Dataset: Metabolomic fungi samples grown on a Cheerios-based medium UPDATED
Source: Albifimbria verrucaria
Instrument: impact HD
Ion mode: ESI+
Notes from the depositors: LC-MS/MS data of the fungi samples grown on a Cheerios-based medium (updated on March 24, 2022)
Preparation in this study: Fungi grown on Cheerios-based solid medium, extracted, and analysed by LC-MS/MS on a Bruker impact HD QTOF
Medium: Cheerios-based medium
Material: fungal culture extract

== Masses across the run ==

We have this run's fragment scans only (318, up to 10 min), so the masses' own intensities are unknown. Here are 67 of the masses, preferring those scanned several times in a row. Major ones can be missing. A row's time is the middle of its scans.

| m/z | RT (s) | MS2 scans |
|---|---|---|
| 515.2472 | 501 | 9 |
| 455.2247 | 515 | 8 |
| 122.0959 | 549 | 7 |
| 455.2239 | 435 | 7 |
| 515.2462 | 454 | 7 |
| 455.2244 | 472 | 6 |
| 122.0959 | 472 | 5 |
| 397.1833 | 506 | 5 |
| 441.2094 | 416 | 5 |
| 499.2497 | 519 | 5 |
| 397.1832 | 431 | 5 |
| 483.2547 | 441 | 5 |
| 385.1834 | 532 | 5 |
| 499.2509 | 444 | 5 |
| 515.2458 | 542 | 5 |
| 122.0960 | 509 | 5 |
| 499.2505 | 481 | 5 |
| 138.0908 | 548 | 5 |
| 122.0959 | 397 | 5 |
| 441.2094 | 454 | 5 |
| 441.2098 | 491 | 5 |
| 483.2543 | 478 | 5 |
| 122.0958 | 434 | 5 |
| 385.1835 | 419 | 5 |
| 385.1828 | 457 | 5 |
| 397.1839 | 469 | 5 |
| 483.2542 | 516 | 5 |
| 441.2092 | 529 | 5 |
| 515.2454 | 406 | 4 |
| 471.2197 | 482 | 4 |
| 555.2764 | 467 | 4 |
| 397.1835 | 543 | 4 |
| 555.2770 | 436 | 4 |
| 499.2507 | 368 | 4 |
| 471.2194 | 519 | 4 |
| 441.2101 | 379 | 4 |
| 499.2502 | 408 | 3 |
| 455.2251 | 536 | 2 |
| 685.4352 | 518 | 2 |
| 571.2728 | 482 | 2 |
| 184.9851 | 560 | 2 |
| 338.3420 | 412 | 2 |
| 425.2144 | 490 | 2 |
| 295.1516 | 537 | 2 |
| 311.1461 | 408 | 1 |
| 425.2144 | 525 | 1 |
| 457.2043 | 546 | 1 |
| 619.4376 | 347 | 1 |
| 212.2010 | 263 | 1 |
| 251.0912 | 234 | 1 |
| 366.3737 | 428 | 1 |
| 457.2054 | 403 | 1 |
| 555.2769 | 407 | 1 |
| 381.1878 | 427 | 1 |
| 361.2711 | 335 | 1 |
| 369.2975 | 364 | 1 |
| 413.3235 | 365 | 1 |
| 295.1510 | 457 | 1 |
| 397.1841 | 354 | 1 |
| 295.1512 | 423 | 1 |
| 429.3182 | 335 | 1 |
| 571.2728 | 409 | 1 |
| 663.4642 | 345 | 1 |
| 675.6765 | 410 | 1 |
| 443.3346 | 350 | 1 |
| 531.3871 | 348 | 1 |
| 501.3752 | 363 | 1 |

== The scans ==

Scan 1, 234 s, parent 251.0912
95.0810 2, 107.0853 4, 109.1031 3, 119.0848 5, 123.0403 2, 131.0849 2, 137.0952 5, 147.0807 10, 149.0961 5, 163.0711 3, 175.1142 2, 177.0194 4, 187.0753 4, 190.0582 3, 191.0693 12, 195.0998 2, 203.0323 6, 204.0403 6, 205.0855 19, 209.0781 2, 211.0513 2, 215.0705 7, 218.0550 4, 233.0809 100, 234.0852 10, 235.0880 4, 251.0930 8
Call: [M+H]+ of C13H14O5; probably Citrinin, CC1=C2C(=COC(C)C2C)C(=O)C(C(=O)O)=C1O or a near isomer. Likely class: Benzopyrans.
Chance of each structure for C13H14O5 [M+H]+: Citrinin, CC1=C2C(=COC(C)C2C)C(=O)C(C(=O)O)=C1O: 50%; something else: 50%
Assigned peaks: 251.0930 precursor; 233.0809 C13H13O4+ (H2O lost); 215.0705 C13H11O3+ (2 H2O lost); 205.0855 C12H13O3+ (CH2O2 lost); 203.0323 C11H7O4+; 191.0693 C11H11O3+ (C2H4O2 lost); 149.0961 C10H13O+; 147.0807 C10H11O+; 137.0952 C9H13O+; 119.0848 C9H11+

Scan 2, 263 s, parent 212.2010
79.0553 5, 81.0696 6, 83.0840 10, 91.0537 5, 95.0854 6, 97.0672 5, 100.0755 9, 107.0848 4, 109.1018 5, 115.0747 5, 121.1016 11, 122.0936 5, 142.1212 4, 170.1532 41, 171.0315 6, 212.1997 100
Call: C13H26NO+; most likely C13H25NO as [M+H]+. No structure assigned.
Chance of each structure for C13H25NO [M+H]+: N-Ethyl-4-menthane-3-carboxamide, CCNC(=O)C1CC(C)CCC1C(C)C: 34%; something else: 66%
Assigned peaks: 212.1997 precursor; 170.1532 C10H20NO+ (C3H6 lost); 142.1212 C8H16NO+ (C5H10 lost); 109.1018 C8H13+; 107.0848 C8H11+; 100.0755 C5H10NO+; 95.0854 C7H11+; 91.0537 C7H7+; 81.0696 C6H9+

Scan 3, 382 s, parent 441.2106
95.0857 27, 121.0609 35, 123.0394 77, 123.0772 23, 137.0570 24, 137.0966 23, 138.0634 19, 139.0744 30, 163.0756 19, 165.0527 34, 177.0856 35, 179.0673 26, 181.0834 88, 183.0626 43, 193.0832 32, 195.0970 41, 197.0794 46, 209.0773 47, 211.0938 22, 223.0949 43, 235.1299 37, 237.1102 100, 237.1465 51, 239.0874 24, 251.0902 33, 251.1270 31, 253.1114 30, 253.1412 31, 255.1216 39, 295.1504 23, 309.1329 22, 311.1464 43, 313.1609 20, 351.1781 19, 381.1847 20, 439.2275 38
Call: C20H34NaO9+; most likely C20H34O9 as [M+Na]+. No structure assigned. A better scan would help confirm this.
Assigned peaks: 381.1847 C18H30NaO7+ (C2H4O2 lost); 313.1609 C14H26NaO6+; 251.1270 C14H19O4+; 251.0902 C11H16NaO5+; 239.0874 C10H16NaO5+; 211.0938 C9H16NaO4+; 139.0744 C8H11O2+; 137.0966 C9H13O+; 123.0772 C6H12NaO+; 95.0857 C7H11+

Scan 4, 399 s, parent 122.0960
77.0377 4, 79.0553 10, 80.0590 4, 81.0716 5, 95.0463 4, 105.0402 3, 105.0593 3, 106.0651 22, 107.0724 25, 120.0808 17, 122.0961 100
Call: C8H12N+; most likely C8H11N as [M+H]+. No structure assigned. Likely class: Pyridines and derivatives.
Chance of each structure for C8H11N [M+H]+: 2,4,6-Trimethylpyridine, Cc1cc(C)nc(C)c1: 38%; 2,3,6-trimethylpyridine, Cc1ccc(C)c(C)n1: 4%; something else: 58%
Assigned peaks: 122.0961 precursor; 107.0724 C7H9N+•; 106.0651 C7H8N+ (CH4 lost); 79.0553 C6H7+ (C2H5N lost); 77.0377 C6H5+ (C2H7N lost)

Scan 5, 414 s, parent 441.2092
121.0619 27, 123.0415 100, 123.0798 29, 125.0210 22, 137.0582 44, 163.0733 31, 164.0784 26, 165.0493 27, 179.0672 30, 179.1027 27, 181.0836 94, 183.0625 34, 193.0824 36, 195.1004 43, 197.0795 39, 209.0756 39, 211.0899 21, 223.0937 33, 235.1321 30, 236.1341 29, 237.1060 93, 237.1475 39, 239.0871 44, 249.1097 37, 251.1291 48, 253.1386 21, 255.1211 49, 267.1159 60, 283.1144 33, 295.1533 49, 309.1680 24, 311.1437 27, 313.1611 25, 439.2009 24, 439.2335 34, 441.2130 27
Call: C20H34NaO9+; most likely C20H34O9 as [M+Na]+. No structure assigned. A better scan would help confirm this.
Assigned peaks: 441.2130 precursor; 313.1611 C14H26NaO6+; 311.1437 C14H24NaO6+; 283.1144 C12H20NaO6+; 253.1386 C12H22NaO4+; 251.1291 C14H19O4+; 249.1097 C12H18NaO4+; 239.0871 C10H16NaO5+; 237.1475 C14H21O3+; 179.1027 C9H16NaO2+; 125.0210 C4H6NaO3+; 123.0798 C8H11O+

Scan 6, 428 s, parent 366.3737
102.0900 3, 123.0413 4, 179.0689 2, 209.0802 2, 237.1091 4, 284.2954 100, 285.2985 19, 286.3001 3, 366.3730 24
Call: C24H48NO+; most likely C24H47NO as [M+H]+. No structure assigned. A better scan would help confirm this.
Chance of each structure for C24H47NO [M+H]+: N-cyclohexyloctadecanamide, CCCCCCCCCCCCCCCCCC(=O)NC1CCCCC1: 33%; something else: 67%
Assigned peaks: 366.3730 precursor; 284.2954 C18H38NO+ (C6H10 lost)

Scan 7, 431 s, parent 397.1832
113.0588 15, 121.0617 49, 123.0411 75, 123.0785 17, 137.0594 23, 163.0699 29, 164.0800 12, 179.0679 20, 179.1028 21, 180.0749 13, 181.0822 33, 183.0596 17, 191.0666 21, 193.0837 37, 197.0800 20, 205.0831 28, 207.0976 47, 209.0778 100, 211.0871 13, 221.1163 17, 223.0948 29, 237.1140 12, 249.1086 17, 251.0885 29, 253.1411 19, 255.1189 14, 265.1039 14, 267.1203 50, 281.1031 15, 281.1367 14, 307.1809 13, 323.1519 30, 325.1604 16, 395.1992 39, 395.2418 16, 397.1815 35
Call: C18H30NaO8+; most likely C18H30O8 as [M+Na]+. No structure assigned. A better scan would help confirm this.
Assigned peaks: 397.1815 precursor; 325.1604 C15H26NaO6+ (C3H4O2 lost); 265.1039 C12H18NaO5+; 251.0885 C11H16NaO5+; 249.1086 C12H18NaO4+; 221.1163 C13H17O3+; 207.0976 C10H16NaO3+; 205.0831 C10H14NaO3+; 191.0666 C9H12NaO3+; 179.1028 C9H16NaO2+; 123.0785 C6H12NaO+; 113.0588 C6H9O2+

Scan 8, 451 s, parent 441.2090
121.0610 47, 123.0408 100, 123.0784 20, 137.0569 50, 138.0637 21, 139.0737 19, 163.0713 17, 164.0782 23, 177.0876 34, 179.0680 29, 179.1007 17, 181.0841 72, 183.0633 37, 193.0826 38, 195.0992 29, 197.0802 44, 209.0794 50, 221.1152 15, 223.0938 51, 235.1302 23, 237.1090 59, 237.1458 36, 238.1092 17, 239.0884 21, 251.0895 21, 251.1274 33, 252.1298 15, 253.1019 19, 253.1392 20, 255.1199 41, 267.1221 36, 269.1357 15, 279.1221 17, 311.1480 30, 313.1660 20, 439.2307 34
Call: C20H34NaO9+; most likely C20H34O9 as [M+Na]+. No structure assigned. A better scan would help confirm this.
Assigned peaks: 313.1660 C16H25O6+; 253.1392 C12H22NaO4+; 251.1274 C14H19O4+; 251.0895 C11H16NaO5+; 239.0884 C10H16NaO5+; 237.1458 C12H22NaO3+; 139.0737 C6H12NaO2+; 123.0784 C6H12NaO+

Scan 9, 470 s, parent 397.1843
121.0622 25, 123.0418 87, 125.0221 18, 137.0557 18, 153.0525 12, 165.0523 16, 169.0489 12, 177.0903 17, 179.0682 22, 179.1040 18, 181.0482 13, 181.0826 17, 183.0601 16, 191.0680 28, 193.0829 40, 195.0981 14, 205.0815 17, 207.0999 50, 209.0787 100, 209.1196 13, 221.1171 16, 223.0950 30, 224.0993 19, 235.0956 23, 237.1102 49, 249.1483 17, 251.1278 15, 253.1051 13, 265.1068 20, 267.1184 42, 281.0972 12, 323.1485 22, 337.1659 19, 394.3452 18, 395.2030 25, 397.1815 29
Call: C18H30NaO8+; most likely C18H30O8 as [M+Na]+. No structure assigned.
Assigned peaks: 397.1815 precursor; 337.1659 C18H25O6+; 323.1485 C17H23O6+; 281.0972 C12H18NaO6+; 251.1278 C14H19O4+; 249.1483 C15H21O3+; 221.1171 C13H17O3+; 205.0815 C10H14NaO3+; 191.0680 C9H12NaO3+; 181.0482 C9H9O4+; 179.1040 C9H16NaO2+; 169.0489 C8H9O4+; 153.0525 C6H10NaO3+; 125.0221 C6H5O3+

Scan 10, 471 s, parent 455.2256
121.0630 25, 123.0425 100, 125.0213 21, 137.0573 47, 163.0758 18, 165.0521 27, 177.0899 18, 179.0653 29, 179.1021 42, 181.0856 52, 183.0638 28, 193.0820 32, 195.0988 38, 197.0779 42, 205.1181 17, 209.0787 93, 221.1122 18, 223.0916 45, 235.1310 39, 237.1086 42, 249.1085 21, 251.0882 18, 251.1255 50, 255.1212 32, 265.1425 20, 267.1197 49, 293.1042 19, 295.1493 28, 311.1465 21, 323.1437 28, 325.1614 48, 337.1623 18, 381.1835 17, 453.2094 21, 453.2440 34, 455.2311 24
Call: C21H36NaO9+; most likely C21H36O9 as [M+Na]+. No structure assigned. A better scan would help confirm this.
Assigned peaks: 323.1437 C15H24NaO6+; 265.1425 C15H21O4+; 251.0882 C11H16NaO5+; 249.1085 C12H18NaO4+; 205.1181 C11H18NaO2+; 125.0213 C4H6NaO3+

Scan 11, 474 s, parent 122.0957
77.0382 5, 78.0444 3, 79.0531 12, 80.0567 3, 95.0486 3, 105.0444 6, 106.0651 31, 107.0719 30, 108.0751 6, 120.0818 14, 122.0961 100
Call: C8H12N+; most likely C8H11N as [M+H]+. No structure assigned. Likely class: Pyridines and derivatives.
Chance of each structure for C8H11N [M+H]+: 2,4,6-Trimethylpyridine, Cc1cc(C)nc(C)c1: 38%; 2,3,6-trimethylpyridine, Cc1ccc(C)c(C)n1: 4%; something else: 58%
Assigned peaks: 122.0961 precursor; 107.0719 C7H9N+•; 106.0651 C7H8N+ (CH4 lost); 79.0531 C6H7+ (C2H5N lost); 77.0382 C6H5+ (C2H7N lost)

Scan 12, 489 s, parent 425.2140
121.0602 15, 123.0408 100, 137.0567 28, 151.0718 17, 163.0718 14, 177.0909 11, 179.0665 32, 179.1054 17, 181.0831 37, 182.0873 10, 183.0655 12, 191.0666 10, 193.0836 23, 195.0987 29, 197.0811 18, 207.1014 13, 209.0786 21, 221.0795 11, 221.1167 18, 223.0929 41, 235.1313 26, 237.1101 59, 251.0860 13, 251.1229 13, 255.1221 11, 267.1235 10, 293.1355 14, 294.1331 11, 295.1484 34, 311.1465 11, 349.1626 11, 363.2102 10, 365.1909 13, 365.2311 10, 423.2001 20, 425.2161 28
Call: C20H34NaO8+; most likely C20H34O8 as [M+Na]+. No structure assigned. A better scan would help confirm this.
Assigned peaks: 425.2161 precursor; 365.1909 C18H30NaO6+ (C2H4O2 lost); 293.1355 C14H22NaO5+; 251.1229 C12H20NaO4+; 221.1167 C13H17O3+; 207.1014 C12H15O3+; 191.0666 C9H12NaO3+; 179.1054 C11H15O2+; 151.0718 C7H12NaO2+

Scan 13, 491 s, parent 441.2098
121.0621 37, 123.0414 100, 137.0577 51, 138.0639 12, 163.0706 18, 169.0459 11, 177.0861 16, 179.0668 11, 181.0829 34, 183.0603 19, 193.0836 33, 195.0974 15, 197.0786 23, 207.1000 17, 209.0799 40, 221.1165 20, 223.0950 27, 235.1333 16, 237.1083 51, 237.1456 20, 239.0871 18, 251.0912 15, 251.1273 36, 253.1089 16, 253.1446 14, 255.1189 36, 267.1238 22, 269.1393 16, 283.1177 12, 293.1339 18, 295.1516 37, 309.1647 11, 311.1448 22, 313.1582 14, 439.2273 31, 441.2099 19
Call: C20H34NaO9+; most likely C20H34O9 as [M+Na]+. No structure assigned. A better scan would help confirm this.
Assigned peaks: 441.2099 precursor; 311.1448 C14H24NaO6+; 309.1647 C15H26NaO5+; 293.1339 C14H22NaO5+; 283.1177 C14H19O6+; 269.1393 C14H21O5+; 253.1446 C14H21O4+; 251.1273 C14H19O4+; 239.0871 C10H16NaO5+; 237.1456 C12H22NaO3+; 221.1165 C13H17O3+; 169.0459 C6H10NaO4+

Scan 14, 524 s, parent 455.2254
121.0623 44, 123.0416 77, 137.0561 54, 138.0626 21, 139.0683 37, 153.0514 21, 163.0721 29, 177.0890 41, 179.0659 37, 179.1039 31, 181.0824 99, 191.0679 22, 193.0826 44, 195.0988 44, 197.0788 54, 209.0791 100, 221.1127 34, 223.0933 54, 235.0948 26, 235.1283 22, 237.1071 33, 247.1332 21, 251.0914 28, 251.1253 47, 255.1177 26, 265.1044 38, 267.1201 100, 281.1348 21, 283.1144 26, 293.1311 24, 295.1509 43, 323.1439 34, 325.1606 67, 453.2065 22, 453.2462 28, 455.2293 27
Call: C21H36NaO9+; most likely C21H36O9 as [M+Na]+. No structure assigned. A better scan would help confirm this.
Assigned peaks: 455.2293 precursor; 325.1606 C15H26NaO6+; 323.1439 C15H24NaO6+; 283.1144 C12H20NaO6+; 281.1348 C13H22NaO5+; 265.1044 C12H18NaO5+; 247.1332 C15H19O3+; 221.1127 C11H18NaO3+; 191.0679 C9H12NaO3+; 179.1039 C9H16NaO2+; 153.0514 C6H10NaO3+

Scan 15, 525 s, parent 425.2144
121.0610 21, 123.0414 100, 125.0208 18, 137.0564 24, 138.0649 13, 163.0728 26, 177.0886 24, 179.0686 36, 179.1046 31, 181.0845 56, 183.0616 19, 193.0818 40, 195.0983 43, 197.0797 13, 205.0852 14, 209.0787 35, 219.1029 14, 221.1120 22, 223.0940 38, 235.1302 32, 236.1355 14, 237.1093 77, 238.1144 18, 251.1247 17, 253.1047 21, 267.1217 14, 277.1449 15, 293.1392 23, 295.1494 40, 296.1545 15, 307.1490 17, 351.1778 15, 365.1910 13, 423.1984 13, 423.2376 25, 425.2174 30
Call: C20H34NaO8+; most likely C20H34O8 as [M+Na]+. No structure assigned.
Assigned peaks: 425.2174 precursor; 365.1910 C18H30NaO6+ (C2H4O2 lost); 307.1490 C15H24NaO5+; 251.1247 C12H20NaO4+; 205.0852 C12H13O3+; 179.1046 C9H16NaO2+; 125.0208 C4H6NaO3+

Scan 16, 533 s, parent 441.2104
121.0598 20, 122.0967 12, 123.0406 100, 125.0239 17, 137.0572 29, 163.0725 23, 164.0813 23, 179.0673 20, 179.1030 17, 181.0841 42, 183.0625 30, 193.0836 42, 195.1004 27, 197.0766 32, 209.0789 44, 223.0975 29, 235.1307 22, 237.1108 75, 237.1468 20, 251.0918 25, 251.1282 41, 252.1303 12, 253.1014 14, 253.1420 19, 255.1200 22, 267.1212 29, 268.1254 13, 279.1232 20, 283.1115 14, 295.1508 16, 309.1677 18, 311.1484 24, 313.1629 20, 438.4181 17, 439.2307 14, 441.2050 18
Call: C20H34NaO9+; most likely C20H34O9 as [M+Na]+. No structure assigned. A better scan would help confirm this.
Assigned peaks: 441.2050 precursor; 311.1484 C16H23O6+; 309.1677 C15H26NaO5+; 251.1282 C14H19O4+; 179.1030 C9H16NaO2+; 125.0239 C6H5O3+

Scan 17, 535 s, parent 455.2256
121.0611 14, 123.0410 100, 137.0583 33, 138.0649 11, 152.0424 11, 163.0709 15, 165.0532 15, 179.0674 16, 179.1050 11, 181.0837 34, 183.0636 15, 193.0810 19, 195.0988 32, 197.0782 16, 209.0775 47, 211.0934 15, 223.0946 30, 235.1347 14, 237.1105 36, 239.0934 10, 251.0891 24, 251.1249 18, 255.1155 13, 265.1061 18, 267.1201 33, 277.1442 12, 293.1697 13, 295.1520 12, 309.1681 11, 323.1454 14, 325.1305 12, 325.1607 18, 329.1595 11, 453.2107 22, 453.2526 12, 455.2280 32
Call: C21H36NaO9+; most likely C21H36O9 as [M+Na]+. No structure assigned. A better scan would help confirm this.
Assigned peaks: 455.2280 precursor; 329.1595 C16H25O7+; 325.1607 C15H26NaO6+; 323.1454 C15H24NaO6+; 293.1697 C15H26NaO4+; 265.1061 C12H18NaO5+; 251.1249 C12H20NaO4+; 251.0891 C11H16NaO5+; 211.0934 C9H16NaO4+

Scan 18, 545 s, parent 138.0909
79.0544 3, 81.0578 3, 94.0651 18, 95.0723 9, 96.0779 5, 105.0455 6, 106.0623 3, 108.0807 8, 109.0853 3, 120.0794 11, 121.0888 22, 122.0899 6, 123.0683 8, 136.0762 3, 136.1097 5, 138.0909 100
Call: C8H12NO+; most likely C8H11NO as [M+H]+. No structure assigned.
Assigned peaks: 138.0909 precursor; 123.0683 C7H9NO+•; 121.0888 C8H11N+•; 120.0794 C8H10N+ (H2O lost); 108.0807 C7H10N+ (CH2O lost); 94.0651 C6H8N+ (C2H4O lost); 79.0544 C6H7+ (C2H5NO lost)

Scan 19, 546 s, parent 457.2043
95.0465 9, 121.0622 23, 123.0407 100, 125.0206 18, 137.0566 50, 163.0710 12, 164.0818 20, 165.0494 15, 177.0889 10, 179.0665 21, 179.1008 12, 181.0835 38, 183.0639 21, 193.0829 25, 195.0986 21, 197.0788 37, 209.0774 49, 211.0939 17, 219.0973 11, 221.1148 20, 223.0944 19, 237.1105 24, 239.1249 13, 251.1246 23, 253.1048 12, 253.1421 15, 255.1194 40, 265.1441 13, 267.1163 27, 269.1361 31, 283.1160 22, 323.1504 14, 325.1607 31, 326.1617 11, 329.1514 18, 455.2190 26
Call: C20H34NaO10+; most likely C20H34O10 as [M+Na]+. No structure assigned. A better scan would help confirm this.
Assigned peaks: 325.1607 C15H26NaO6+; 323.1504 C17H23O6+; 265.1441 C15H21O4+; 251.1246 C12H20NaO4+; 239.1249 C11H20NaO4+; 221.1148 C11H18NaO3+; 219.0973 C11H16NaO3+; 211.0939 C9H16NaO4+; 125.0206 C4H6NaO3+; 95.0465 C4H8NaO+

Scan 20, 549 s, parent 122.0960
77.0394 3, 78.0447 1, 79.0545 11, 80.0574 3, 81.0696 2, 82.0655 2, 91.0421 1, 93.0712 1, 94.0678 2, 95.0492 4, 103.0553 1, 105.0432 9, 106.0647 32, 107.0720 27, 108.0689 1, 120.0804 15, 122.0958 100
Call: Level 3: related to the [M+H]+ ion of 3,5-Dimethylpyridine, Cc1cncc(C)c1, with +CH2 (+14.0157 Da). 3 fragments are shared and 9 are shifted. Formula C8H11N, [M+H]+. Probably one more CH2 (methylated form or homolog); the site is not known. The formula is firmer than the structure.
Assigned peaks: 122.0958 precursor; 107.0720 C7H9N+•; 106.0647 C7H8N+ (CH4 lost); 82.0655 C5H8N+ (C3H4 lost); 81.0696 C6H9+ (C2H3N lost); 79.0545 C6H7+ (C2H5N lost); 77.0394 C6H5+ (C2H7N lost)

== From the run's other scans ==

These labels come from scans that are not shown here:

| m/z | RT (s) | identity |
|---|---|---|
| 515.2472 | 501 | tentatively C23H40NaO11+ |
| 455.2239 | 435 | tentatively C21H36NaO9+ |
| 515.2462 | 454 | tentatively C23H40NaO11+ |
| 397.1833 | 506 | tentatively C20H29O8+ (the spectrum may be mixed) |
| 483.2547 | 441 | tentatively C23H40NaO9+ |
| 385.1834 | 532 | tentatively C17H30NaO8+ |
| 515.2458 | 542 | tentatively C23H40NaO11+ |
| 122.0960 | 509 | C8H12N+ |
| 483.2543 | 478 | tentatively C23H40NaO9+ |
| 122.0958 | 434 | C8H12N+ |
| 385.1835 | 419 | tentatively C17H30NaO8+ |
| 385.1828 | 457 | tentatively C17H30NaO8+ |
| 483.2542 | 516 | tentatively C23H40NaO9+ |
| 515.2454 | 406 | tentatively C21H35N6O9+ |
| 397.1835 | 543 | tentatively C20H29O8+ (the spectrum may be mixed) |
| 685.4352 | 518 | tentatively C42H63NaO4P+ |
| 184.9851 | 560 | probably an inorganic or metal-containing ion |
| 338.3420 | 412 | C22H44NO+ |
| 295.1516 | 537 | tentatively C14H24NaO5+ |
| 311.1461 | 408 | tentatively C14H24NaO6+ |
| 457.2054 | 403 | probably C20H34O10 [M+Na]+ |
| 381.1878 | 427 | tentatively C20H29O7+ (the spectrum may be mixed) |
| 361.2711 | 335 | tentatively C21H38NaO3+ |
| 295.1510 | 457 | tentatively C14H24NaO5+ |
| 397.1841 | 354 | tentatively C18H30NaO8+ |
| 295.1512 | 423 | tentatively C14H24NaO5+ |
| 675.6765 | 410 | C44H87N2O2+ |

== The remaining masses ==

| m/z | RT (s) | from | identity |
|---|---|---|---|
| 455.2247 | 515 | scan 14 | probably C21H36O9 [M+Na]+ |
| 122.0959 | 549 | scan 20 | probably C8H11N [M+H]+ |
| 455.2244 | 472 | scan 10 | probably C21H36O9 [M+Na]+ |
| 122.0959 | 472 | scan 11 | probably C8H11N [M+H]+ |
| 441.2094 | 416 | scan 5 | probably C20H34O9 [M+Na]+ |
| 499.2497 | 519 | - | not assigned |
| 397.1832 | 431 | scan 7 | probably C18H30O8 [M+Na]+ |
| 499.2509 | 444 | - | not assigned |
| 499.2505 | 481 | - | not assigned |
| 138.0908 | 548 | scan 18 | probably C8H11NO [M+H]+ |
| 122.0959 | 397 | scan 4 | probably C8H11N [M+H]+ |
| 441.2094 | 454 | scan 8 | probably C20H34O9 [M+Na]+ |
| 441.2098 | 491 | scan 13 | probably C20H34O9 [M+Na]+ |
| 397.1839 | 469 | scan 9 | probably C18H30O8 [M+Na]+ |
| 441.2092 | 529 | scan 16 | probably C20H34O9 [M+Na]+ |
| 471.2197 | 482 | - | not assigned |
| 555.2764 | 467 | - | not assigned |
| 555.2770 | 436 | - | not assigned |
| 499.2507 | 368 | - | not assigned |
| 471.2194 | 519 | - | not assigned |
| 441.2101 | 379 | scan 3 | probably C20H34O9 [M+Na]+ |
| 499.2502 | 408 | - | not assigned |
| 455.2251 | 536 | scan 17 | probably C21H36O9 [M+Na]+ |
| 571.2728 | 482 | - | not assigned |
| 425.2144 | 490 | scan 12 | probably C20H34O8 [M+Na]+ |
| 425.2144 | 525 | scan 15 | probably C20H34O8 [M+Na]+ |
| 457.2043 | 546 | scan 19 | probably C20H34O10 [M+Na]+ |
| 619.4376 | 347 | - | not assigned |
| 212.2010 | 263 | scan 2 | probably C13H25NO [M+H]+ |
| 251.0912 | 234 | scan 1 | likely Citrinin or an isomer, C13H14O5 [M+H]+ |
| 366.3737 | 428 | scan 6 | probably C24H47NO [M+H]+ |
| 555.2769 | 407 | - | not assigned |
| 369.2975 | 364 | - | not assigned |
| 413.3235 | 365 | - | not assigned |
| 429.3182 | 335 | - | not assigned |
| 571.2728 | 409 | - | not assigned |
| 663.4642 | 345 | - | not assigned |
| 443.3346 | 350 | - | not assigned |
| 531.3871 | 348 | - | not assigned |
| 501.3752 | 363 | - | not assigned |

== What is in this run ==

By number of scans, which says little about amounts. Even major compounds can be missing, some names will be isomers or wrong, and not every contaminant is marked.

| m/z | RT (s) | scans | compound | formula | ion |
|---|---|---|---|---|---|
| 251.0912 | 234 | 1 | likely Citrinin or an isomer | C13H14O5 | [M+H]+ |